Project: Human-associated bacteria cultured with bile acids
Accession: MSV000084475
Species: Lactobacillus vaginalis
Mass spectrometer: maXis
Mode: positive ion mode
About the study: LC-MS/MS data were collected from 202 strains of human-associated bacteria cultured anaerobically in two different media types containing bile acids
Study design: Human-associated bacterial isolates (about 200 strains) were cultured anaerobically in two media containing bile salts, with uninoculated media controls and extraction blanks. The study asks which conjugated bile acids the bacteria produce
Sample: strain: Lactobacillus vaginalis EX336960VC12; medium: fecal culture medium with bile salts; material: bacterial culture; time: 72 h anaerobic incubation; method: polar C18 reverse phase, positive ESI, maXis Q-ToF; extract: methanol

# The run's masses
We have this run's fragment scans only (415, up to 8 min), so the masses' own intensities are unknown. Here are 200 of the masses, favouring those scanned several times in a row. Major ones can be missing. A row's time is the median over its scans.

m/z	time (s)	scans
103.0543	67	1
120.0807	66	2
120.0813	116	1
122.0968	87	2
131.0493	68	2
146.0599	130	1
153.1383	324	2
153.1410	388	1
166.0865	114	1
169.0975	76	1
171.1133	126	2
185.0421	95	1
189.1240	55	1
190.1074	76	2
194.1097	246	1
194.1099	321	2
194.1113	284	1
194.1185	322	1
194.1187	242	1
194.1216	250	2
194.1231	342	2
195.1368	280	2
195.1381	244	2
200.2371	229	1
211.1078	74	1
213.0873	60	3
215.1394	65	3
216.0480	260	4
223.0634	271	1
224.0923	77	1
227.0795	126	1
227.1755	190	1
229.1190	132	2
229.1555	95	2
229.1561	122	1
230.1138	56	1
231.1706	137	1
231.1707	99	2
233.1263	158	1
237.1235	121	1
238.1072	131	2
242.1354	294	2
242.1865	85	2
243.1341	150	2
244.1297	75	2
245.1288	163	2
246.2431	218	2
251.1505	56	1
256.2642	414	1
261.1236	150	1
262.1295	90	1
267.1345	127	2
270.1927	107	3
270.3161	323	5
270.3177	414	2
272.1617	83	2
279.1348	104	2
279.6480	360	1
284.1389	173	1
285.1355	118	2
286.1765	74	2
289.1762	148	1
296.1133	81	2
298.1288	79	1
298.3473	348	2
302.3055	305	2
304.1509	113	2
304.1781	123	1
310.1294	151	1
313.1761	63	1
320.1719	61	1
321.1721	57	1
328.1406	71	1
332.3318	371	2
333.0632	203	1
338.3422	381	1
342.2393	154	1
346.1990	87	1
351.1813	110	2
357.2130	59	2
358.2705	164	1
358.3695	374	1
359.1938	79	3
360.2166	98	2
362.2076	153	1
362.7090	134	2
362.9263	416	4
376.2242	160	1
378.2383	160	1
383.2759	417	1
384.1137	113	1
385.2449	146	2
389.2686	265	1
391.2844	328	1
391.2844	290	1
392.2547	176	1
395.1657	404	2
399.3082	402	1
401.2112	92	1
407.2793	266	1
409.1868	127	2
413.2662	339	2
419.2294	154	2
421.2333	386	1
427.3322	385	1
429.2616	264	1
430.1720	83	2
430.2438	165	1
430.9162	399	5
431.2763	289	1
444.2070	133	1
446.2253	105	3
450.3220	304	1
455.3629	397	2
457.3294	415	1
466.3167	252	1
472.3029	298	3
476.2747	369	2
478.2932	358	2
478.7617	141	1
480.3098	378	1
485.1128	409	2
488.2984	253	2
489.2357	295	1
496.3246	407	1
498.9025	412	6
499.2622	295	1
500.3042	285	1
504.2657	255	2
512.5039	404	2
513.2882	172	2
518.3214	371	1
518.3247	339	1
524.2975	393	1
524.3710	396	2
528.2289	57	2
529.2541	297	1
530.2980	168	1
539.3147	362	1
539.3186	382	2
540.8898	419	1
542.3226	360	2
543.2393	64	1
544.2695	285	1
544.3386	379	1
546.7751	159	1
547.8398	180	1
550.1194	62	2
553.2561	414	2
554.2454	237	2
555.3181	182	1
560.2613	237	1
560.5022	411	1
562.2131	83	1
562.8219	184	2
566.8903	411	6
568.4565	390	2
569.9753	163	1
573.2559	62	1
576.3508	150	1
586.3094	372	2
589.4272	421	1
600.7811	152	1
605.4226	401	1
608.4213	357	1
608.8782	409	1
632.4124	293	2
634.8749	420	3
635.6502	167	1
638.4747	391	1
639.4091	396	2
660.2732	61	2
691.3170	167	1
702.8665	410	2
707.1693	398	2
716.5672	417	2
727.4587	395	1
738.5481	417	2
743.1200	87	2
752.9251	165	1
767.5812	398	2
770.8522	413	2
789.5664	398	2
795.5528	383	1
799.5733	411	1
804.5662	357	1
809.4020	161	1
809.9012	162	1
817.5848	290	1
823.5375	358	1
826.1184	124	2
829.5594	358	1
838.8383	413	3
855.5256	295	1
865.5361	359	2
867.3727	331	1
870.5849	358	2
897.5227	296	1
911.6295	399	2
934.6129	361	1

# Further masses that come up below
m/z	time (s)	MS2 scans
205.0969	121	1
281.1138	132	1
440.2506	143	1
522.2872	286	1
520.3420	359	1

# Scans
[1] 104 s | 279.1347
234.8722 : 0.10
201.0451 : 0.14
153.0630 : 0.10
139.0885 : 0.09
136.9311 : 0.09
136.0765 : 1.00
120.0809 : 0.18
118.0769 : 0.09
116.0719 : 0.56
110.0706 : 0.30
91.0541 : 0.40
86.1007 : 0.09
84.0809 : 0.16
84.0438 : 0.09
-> Tentatively tyrosyl-proline, NC(Cc1ccc(O)cc1)C(=O)N1CCCC1C(=O)O or a related isomer (C14H18N2O4, [M+H]+). Estimated probability 0.58. Likely class: Carboxylic acids and derivatives.
Peak assignments:
  m/z 136.0765 C8H10NO+
  m/z 120.0809 C8H10N+
  m/z 91.0541 C7H7+
  m/z 84.0809 C5H10N+
  m/z 84.0438 C4H6NO+
Possible structures for C14H18N2O4 [M+H]+ (probability):
  tyrosyl-proline, NC(Cc1ccc(O)cc1)C(=O)N1CCCC1C(=O)O (0.21)
  other (0.79)

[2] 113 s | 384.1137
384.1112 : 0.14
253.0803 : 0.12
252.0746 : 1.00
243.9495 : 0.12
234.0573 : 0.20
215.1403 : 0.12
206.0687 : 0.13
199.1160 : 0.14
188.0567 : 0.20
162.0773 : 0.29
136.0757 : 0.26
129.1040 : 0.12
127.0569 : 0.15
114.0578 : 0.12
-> [M+H]+ of C14H17N5O8; probably S-N6-succinyladenosine, O=C(O)CC(Nc1ncnc2c1ncn2C1OC(CO)C(O)C1O)C(=O)O or a near isomer. Estimated probability 0.74.
Peak assignments:
  m/z 384.1112 precursor
  m/z 252.0746 C11H12N2O5+•
  m/z 206.0687 C10H10N2O3+•
  m/z 188.0567 C8H6N5O+
  m/z 162.0773 C7H8N5+
  m/z 136.0757 C8H10NO+
Possible structures for C14H17N5O8 [M+H]+ (probability):
  S-N6-succinyladenosine, O=C(O)CC(Nc1ncnc2c1ncn2C1OC(CO)C(O)C1O)C(=O)O (0.45)
  other (0.55)

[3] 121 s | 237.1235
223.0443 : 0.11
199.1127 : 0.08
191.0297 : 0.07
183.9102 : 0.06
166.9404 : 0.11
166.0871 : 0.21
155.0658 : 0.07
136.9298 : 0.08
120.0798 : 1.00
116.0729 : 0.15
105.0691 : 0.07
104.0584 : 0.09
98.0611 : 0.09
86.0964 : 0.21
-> Tentatively Ala-phe, CC(N)C(=O)NC(Cc1ccccc1)C(=O)O or a related isomer (C12H16N2O3, [M+H]+). Estimated probability 0.56.
Peak assignments:
  m/z 166.0871 C9H12NO2+ loss of C3H5NO
  m/z 120.0798 C8H10N+
  m/z 105.0691 C8H9+
  m/z 86.0964 C5H12N+
Possible structures for C12H16N2O3 [M+H]+ (probability):
  Ala-phe, CC(N)C(=O)NC(Cc1ccccc1)C(=O)O (0.20)
  beta-Ala-Phe, NCCC(=O)NC(Cc1ccccc1)C(=O)O (0.04)
  other (0.76)

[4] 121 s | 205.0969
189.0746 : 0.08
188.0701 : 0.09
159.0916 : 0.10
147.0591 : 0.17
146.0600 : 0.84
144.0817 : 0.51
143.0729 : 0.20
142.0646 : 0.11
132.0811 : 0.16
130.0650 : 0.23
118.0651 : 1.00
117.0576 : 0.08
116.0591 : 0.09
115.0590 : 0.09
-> C11H12N2O2, [M+H]+: Tryptophan or an isomer (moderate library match). NC(Cc1c[nH]c2ccccc12)C(=O)O. Belongs to Indoles and derivatives.
Peak assignments:
  m/z 188.0701 C11H10NO2+ loss of NH3
  m/z 159.0916 C10H11N2+ loss of CH2O2
  m/z 146.0600 C9H8NO+ loss of C2H5NO
  m/z 144.0817 C10H10N+ loss of CH3NO2
  m/z 143.0729 C10H9N+•
  m/z 142.0646 C10H8N+ loss of CH5NO2
  m/z 132.0811 C9H10N+ loss of C2H3NO2
  m/z 130.0650 C9H8N+ loss of C2H5NO2
  m/z 118.0651 C8H8N+ loss of C3H5NO2

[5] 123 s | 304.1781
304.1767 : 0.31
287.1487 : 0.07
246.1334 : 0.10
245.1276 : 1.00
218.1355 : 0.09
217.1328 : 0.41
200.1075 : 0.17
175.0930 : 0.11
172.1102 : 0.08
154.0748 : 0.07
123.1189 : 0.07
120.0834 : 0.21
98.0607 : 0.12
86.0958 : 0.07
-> [M+H]+ of C15H21N5O2; probably N=C(N)NCCCC1NC(=O)C(Cc2ccccc2)NC1=O or a near isomer. Estimated probability 0.73. Likely class: Carboxylic acids and derivatives.
Peak assignments:
  m/z 304.1767 precursor
  m/z 287.1487 C15H19N4O2+ loss of NH3
  m/z 245.1276 C14H17N2O2+ loss of CH5N3
  m/z 217.1328 C13H17N2O+ loss of C2H5N3O
  m/z 200.1075 C13H14NO+
  m/z 98.0607 C5H8NO+
  m/z 86.0958 C5H12N+

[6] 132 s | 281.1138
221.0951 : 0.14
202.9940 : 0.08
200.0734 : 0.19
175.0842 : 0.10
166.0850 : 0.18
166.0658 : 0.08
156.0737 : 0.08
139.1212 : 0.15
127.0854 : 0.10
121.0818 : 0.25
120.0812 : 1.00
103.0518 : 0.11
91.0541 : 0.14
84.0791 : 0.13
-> Tentatively Asp-Phe, NC(CC(=O)O)C(=O)NC(Cc1ccccc1)C(=O)O or a related isomer (C13H16N2O5, [M+H]+).

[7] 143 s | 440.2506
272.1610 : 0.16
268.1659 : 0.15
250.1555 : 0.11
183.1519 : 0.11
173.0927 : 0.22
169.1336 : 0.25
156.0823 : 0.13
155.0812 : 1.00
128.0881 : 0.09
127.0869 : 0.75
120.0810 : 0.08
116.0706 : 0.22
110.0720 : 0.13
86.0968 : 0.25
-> Tentatively CC(C)CC(NC(=O)C1CCCN1C(=O)CN)C(=O)NCC(=O)N1CCCC1C(=O)O or a related isomer (C20H33N5O6, [M+H]+). Estimated probability 0.51. Likely class: Polypeptides.
Peak assignments:
  m/z 272.1610 C12H22N3O4+
  m/z 268.1659 C13H22N3O3+
  m/z 250.1555 C13H20N3O2+
  m/z 173.0927 C7H13N2O3+
  m/z 169.1336 C9H17N2O+
  m/z 155.0812 C7H11N2O2+
  m/z 127.0869 C6H11N2O+
  m/z 120.0810 C8H10N+
  m/z 116.0706 C5H10NO2+
  m/z 110.0720 C5H8N3+
  m/z 86.0968 C5H12N+
Possible structures for C20H33N5O6 [M+H]+ (probability):
  CC(C)CC(NC(=O)C1CCCN1C(=O)CN)C(=O)NCC(=O)N1CCCC1C(=O)O (0.39)
  CCC(C)C(NC(=O)C1CCCN1C(=O)CN)C(=O)NCC(=O)N1CCCC1C(=O)O (0.15)
  other (0.46)

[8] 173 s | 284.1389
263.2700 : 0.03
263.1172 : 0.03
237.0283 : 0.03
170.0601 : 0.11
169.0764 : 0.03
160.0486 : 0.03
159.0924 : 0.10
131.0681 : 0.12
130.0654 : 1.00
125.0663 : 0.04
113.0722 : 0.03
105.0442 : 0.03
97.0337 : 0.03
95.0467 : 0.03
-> [M+H]+ of C16H17N3O2: cyclo(L-Trp-L-Pro), O=C1NC(Cc2c[nH]c3ccccc23)C(=O)N2CCCC12, or an isomer much like it. Estimated probability 0.92. Likely class: Carboxylic acids and derivatives.
Peak assignments:
  m/z 170.0601 C11H8NO+
  m/z 159.0924 C10H11N2+
  m/z 130.0654 C9H8N+

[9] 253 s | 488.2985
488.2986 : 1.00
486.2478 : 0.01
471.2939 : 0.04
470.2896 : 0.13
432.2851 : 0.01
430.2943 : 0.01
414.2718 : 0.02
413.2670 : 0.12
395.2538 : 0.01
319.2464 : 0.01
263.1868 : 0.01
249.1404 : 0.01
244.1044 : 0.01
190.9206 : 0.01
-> [M+Na]+ of C26H43NO6; probably glycocholic acid, CC(CCC(=O)NCC(=O)O)C1CCC2C3C(O)CC4CC(O)CCC4(C)C3CC(O)C12C or a near isomer. Estimated probability 0.77. Likely class: Steroids and steroid derivatives.
Peak assignments:
  m/z 488.2986 precursor
  m/z 470.2896 C26H41NNaO5+ loss of H2O
  m/z 413.2670 C24H38NaO4+ loss of C2H5NO2
  m/z 395.2538 C24H36NaO3+ loss of C2H7NO3
  m/z 319.2464 C17H35O5+
  m/z 263.1868 C13H27O5+
Possible structures for C26H43NO6 [M+Na]+ (probability):
  glycocholic acid, CC(CCC(=O)NCC(=O)O)C1CCC2C3C(O)CC4CC(O)CCC4(C)C3CC(O)C12C (0.37)
  CC(CCC(=O)NCC(=O)O)C1CCC2C3CC(O)C4CC(O)CCC4(C)C3CC(O)C12C (0.11)
  CC(CCC(=O)NCC(=O)O)C1CCC2C3(O)CCC4CC(O)CCC4(C)C3CC(O)C12C (0.05)
  other (0.47)

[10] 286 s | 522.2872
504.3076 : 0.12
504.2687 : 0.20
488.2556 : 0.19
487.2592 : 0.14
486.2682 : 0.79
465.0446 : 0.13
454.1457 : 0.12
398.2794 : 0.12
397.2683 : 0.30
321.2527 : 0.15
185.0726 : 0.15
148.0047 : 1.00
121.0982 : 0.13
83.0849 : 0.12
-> Tentatively Taurodeoxycholic acid, CC(CCC(=O)NCCS(=O)(=O)O)C1CCC2C3CCC4CC(O)CCC4(C)C3CC(O)C12C or a related isomer (C26H45NO6S, [M+Na]+).

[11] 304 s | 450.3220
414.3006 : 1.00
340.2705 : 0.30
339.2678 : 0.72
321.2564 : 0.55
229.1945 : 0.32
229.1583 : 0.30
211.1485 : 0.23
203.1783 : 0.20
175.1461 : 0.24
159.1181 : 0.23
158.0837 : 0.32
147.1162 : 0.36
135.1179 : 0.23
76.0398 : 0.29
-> Tentative: glycodeoxycholic acid (C26H43NO5, [M+H]+), CC(CCC(=O)NCC(=O)O)C1CCC2C3CCC4CC(O)CCC4(C)C3CC(O)C12C, or a close isomer. Could also be Glycoursodeoxycholic acid (CC(CCC(=O)NCC(=O)O)C1CCC2C3C(O)CC4CC(O)CCC4(C)C3CCC12C). (Lipids and lipid-like molecules > Steroids and steroid derivatives).
Peak assignments:
  m/z 414.3006 C26H40NO3+ loss of 2 H2O
  m/z 339.2678 C24H35O+
  m/z 321.2564 C24H33+
  m/z 229.1945 C17H25+
  m/z 229.1583 C16H21O+
  m/z 211.1485 C16H19+
  m/z 203.1783 C15H23+
  m/z 147.1162 C11H15+

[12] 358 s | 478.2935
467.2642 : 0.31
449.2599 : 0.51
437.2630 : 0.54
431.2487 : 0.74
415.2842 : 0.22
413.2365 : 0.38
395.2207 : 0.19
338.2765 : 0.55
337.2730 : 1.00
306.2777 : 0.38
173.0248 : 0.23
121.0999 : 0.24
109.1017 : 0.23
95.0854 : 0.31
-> Fragments are those of a lysophosphatidylethanolamine. Mass fits LPE 18:2, C23H44NO7P, as [M+H]+.
Peak assignments:
  m/z 395.2207 C18H36O7P+ loss of C5H9N
  m/z 337.2730 C21H37O3+
  m/z 306.2777 C20H36NO+
  m/z 109.1017 C8H13+
  m/z 95.0854 C7H11+

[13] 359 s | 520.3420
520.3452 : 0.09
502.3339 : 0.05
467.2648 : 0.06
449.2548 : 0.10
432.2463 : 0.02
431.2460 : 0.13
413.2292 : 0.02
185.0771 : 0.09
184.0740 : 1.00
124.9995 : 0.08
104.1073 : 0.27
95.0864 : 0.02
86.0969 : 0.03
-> Lipid: LPC 18:2 (C26H50NO7P, [M+H]+).
Peak assignments:
  m/z 520.3452 precursor
  m/z 184.0740 C5H15NO4P+
  m/z 124.9995 C2H6O4P+
  m/z 104.1073 C5H14NO+

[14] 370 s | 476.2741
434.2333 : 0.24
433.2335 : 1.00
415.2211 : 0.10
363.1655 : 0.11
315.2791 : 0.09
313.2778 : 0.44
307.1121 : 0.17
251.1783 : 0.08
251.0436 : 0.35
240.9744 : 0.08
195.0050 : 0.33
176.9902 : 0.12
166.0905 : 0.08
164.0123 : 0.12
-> A weak lead: LPE 16:0, C21H44NO7P, [M+Na]+.

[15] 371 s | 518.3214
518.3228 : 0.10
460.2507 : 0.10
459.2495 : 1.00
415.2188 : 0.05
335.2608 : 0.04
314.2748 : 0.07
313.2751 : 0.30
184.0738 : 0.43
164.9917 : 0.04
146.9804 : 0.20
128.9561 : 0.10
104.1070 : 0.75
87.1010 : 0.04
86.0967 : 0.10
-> Tentative: LPC 16:0 (C24H50NO7P, [M+Na]+). Class: lysophosphatidylcholine.
Peak assignments:
  m/z 518.3228 precursor
  m/z 459.2495 C21H41NaO7P+ loss of C3H9N
  m/z 313.2751 C19H37O3+
  m/z 104.1070 C5H14NO+
  m/z 86.0967 C5H12N+

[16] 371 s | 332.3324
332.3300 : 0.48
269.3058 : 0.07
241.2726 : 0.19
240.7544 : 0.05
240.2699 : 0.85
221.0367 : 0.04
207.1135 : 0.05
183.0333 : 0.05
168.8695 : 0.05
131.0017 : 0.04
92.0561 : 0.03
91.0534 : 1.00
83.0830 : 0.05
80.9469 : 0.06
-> Tentatively Benzyl-dimethyl-tetradecylammonium, CCCCCCCCCCCCCC[N+](C)(C)Cc1ccccc1 or a related isomer (C23H42N, [M]+). Estimated probability 0.59. Likely class: Benzene and substituted derivatives. A better scan would help confirm this.
Peak assignments:
  m/z 240.2699 C16H34N+ loss of C7H8
  m/z 91.0534 C7H7+

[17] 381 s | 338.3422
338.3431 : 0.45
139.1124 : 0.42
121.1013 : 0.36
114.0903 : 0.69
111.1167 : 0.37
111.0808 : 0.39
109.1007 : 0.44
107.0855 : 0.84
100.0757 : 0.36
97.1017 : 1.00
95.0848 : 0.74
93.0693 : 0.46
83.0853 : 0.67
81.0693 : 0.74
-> [M+H]+ of C22H43NO. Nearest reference: FA 22:1 amide; the fit is partial. Belongs to fatty acid amide.
Peak assignments:
  m/z 338.3431 precursor
  m/z 139.1124 C9H15O+
  m/z 121.1013 C9H13+
  m/z 111.1167 C8H15+
  m/z 111.0808 C7H11O+
  m/z 109.1007 C8H13+
  m/z 107.0855 C8H11+
  m/z 100.0757 C5H10NO+
  m/z 97.1017 C7H13+
  m/z 95.0848 C7H11+
  m/z 93.0693 C7H9+
  m/z 83.0853 C6H11+
  m/z 81.0693 C6H9+

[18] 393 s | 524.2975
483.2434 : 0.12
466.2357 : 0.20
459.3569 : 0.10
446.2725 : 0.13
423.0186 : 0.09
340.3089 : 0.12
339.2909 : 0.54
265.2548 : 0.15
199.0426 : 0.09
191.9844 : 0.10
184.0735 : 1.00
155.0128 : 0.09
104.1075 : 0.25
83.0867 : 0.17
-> A weak lead: LPS 18:1, C24H46NO9P, [M+H]+. Estimated probability 0.56.
Peak assignments:
  m/z 339.2909 C21H39O3+
  m/z 184.0735 C5H15NO4P+
  m/z 104.1075 C5H14NO+

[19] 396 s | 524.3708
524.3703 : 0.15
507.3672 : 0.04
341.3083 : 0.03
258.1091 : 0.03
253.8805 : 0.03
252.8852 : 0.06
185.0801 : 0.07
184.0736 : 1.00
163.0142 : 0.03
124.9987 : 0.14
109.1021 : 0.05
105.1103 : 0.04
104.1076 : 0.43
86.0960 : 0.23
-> Level 3: LPC 18:0 | C26H54NO7P | [M+H]+.
Peak assignments:
  m/z 524.3703 precursor
  m/z 185.0801 C9H13O4+
  m/z 184.0736 C5H15NO4P+
  m/z 109.1021 C8H13+
  m/z 104.1076 C5H14NO+
  m/z 86.0960 C5H12N+

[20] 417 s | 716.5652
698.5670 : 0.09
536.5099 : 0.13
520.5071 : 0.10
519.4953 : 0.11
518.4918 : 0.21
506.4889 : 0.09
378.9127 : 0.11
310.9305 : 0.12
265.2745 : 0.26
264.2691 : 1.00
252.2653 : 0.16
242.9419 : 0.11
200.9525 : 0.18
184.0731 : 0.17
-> Probably HexCer 34:1;O3, C40H77NO9, as [M+H]+. Estimated probability 0.74.
Peak assignments:
  m/z 520.5071 C34H66NO2+
  m/z 519.4953 C38H63+
  m/z 518.4918 C34H64NO2+
  m/z 264.2691 C18H34N+

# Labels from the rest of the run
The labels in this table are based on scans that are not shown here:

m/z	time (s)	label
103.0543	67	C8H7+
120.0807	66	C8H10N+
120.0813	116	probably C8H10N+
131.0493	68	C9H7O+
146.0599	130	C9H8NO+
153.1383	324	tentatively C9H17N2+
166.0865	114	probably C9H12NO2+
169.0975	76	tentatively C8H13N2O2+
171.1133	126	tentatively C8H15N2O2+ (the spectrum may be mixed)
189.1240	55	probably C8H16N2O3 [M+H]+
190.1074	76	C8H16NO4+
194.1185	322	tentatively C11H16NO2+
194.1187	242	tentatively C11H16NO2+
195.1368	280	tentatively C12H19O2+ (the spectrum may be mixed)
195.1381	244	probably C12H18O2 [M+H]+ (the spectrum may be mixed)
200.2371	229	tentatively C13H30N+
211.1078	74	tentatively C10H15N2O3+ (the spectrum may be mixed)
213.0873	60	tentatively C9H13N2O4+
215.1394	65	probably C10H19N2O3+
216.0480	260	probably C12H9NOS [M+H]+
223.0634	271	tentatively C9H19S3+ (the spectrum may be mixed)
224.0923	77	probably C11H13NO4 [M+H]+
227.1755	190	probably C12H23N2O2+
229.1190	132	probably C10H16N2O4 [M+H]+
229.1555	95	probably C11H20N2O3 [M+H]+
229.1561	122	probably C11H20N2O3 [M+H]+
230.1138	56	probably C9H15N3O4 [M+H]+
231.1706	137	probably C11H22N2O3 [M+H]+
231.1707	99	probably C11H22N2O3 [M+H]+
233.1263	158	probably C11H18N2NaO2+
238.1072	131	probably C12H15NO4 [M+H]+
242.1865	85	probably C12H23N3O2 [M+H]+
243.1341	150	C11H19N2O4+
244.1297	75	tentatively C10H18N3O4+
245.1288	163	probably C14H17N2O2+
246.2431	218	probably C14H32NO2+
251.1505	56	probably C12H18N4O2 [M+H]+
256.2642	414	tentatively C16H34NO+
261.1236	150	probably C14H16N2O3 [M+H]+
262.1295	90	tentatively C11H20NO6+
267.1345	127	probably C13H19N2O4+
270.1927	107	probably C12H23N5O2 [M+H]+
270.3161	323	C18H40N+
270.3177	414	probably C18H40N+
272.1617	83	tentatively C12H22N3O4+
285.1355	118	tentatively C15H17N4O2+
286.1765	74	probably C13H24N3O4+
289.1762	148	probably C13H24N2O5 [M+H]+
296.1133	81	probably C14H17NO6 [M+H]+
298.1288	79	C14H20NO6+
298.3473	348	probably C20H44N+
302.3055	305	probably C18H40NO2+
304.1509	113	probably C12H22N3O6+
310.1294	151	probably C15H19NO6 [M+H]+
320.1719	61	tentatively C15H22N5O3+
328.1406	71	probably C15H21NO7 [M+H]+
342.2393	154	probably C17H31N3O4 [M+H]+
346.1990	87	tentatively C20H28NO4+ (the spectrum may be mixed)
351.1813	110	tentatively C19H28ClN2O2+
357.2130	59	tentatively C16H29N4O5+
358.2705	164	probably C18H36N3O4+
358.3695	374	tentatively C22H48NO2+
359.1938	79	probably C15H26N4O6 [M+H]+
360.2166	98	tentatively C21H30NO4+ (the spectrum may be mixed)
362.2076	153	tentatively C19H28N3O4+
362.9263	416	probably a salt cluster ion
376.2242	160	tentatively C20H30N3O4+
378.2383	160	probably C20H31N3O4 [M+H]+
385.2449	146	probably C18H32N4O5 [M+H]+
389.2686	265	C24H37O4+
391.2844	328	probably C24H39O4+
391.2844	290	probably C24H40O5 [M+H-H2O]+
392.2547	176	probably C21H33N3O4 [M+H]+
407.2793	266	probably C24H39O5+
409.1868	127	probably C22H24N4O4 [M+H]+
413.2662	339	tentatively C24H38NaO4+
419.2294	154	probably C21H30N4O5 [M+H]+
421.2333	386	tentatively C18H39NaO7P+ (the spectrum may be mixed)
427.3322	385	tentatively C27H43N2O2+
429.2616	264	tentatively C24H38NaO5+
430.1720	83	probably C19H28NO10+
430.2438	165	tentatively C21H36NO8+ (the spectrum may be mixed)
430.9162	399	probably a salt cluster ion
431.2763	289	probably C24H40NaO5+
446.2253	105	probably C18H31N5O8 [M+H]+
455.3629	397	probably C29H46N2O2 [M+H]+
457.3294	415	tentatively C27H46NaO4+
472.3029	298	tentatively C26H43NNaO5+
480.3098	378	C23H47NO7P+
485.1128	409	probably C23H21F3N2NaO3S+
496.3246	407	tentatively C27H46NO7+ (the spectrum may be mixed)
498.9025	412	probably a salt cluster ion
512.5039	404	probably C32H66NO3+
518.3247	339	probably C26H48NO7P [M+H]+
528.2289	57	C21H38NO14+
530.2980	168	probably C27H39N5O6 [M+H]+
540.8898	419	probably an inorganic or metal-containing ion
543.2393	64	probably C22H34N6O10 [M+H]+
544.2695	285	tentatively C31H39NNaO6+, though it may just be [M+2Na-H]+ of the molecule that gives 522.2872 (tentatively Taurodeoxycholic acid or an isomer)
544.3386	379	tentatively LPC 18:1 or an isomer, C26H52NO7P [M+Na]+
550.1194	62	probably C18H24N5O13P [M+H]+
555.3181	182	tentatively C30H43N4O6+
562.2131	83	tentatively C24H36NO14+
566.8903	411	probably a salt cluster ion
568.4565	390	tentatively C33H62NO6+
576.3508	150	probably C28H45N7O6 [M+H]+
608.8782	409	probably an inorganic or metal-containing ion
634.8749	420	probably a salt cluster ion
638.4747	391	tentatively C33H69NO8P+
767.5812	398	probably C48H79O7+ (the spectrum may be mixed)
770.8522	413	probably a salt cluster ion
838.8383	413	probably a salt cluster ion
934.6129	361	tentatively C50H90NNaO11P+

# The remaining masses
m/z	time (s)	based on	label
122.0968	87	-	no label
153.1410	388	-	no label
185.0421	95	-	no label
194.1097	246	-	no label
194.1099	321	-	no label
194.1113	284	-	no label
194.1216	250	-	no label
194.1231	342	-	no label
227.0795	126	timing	probably [M+Na]+ of the molecule that gives 205.0969 (tentatively Tryptophan or an isomer)
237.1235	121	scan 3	tentatively Ala-phe or an isomer, C12H16N2O3 [M+H]+
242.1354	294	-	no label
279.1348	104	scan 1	tentatively tyrosyl-proline or an isomer, C14H18N2O4 [M+H]+
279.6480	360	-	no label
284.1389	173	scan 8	cyclo(L-Trp-L-Pro) or an isomer, C16H17N3O2 [M+H]+
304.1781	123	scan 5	likely N=C(N)NCCCC1NC(=O)C(Cc2ccccc2)NC1=O or an isomer, C15H21N5O2 [M+H]+
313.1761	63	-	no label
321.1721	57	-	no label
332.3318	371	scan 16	tentatively Benzyl-dimethyl-tetradecylammonium or an isomer, C23H42N [M]+, usually a lab contaminant
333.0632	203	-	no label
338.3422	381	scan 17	tentatively FA 22:1 amide or an isomer, C22H43NO [M+H]+, usually a lab contaminant
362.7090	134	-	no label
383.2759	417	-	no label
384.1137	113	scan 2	likely S-N6-succinyladenosine or an isomer, C14H17N5O8 [M+H]+
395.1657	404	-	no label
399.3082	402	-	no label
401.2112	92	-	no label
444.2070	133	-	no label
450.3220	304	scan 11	tentatively glycodeoxycholic acid or an isomer, C26H43NO5 [M+H]+
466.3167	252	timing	probably [M+H]+ of the molecule that gives 488.2984 (likely glycocholic acid or an isomer)
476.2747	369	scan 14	tentatively LPE 16:0, C21H44NO7P [M+Na]+
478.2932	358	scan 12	LPE 18:2, C23H44NO7P [M+H]+
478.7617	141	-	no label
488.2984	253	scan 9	likely glycocholic acid or an isomer, C26H43NO6 [M+Na]+
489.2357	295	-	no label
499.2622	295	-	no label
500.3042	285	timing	probably [M+H]+ of the molecule that gives 522.2872 (tentatively Taurodeoxycholic acid or an isomer)
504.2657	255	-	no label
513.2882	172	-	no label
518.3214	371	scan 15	tentatively LPC 16:0 or an isomer, C24H50NO7P [M+Na]+
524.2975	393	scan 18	tentatively LPS 18:1, C24H46NO9P [M+H]+
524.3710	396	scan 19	LPC 18:0, C26H54NO7P [M+H]+
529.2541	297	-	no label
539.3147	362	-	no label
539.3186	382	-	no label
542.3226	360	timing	probably [M+Na]+ of the molecule that gives 520.3420 (LPC 18:2)
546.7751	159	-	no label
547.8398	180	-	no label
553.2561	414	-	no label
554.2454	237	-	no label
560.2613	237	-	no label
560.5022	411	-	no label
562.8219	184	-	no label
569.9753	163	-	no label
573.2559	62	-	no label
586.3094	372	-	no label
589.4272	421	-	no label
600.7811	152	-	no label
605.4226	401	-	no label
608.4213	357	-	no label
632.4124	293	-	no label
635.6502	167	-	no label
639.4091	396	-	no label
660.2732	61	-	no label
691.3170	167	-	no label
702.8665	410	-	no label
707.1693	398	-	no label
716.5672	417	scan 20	likely HexCer 34:1;O3, C40H77NO9 [M+H]+
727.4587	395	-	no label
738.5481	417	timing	probably [M+Na]+ of the molecule that gives 716.5672 (likely HexCer 34:1;O3)
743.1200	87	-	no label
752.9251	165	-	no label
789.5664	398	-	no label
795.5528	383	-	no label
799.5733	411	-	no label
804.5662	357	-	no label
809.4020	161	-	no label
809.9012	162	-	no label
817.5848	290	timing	probably [2M+H]+ of the molecule that gives 391.2844 (C24H40O5)
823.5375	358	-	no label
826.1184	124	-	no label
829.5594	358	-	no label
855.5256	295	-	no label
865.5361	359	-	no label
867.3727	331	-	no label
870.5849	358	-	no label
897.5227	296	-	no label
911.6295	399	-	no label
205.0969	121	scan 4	tentatively Tryptophan or an isomer, C11H12N2O2 [M+H]+
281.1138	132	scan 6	tentatively Asp-Phe or an isomer, C13H16N2O5 [M+H]+
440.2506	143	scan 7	tentatively CC(C)CC(NC(=O)C1CCCN1C(=O)CN)C(=O)NCC(=O)N1CCCC1C(=O)O or an isomer, C20H33N5O6 [M+H]+
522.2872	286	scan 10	tentatively Taurodeoxycholic acid or an isomer, C26H45NO6S [M+Na]+
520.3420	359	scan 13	LPC 18:2, C26H50NO7P [M+H]+

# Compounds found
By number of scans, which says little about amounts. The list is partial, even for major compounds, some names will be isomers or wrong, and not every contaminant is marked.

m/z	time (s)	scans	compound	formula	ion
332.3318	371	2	tentatively Benzyl-dimethyl-tetradecylammonium or an isomer, usually a lab contaminant	C23H42N	[M]+
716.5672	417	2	likely HexCer 34:1;O3	C40H77NO9	[M+H]+
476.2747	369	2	tentatively LPE 16:0	C21H44NO7P	[M+Na]+
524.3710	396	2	LPC 18:0	C26H54NO7P	[M+H]+
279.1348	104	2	tentatively tyrosyl-proline or an isomer	C14H18N2O4	[M+H]+
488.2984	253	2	likely glycocholic acid or an isomer	C26H43NO6	[M+Na]+
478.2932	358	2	LPE 18:2	C23H44NO7P	[M+H]+
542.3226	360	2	LPC 18:2	C26H50NO7P	probably [M+Na]+
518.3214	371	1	tentatively LPC 16:0 or an isomer	C24H50NO7P	[M+Na]+
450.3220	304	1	tentatively glycodeoxycholic acid or an isomer	C26H43NO5	[M+H]+
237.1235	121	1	tentatively Ala-phe or an isomer	C12H16N2O3	[M+H]+
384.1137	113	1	likely S-N6-succinyladenosine or an isomer	C14H17N5O8	[M+H]+
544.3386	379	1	tentatively LPC 18:1 or an isomer	C26H52NO7P	[M+Na]+
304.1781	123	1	likely N=C(N)NCCCC1NC(=O)C(Cc2ccccc2)NC1=O or an isomer	C15H21N5O2	[M+H]+
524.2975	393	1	tentatively LPS 18:1	C24H46NO9P	[M+H]+
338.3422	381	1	tentatively FA 22:1 amide or an isomer, usually a lab contaminant	C22H43NO	[M+H]+
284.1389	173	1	cyclo(L-Trp-L-Pro) or an isomer	C16H17N3O2	[M+H]+
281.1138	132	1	tentatively Asp-Phe or an isomer	C13H16N2O5	[M+H]+
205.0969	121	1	tentatively Tryptophan or an isomer	C11H12N2O2	[M+H]+
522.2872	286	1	tentatively Taurodeoxycholic acid or an isomer	C26H45NO6S	[M+Na]+
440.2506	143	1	tentatively CC(C)CC(NC(=O)C1CCCN1C(=O)CN)C(=O)NCC(=O)N1CCCC1C(=O)O or an isomer	C20H33N5O6	[M+H]+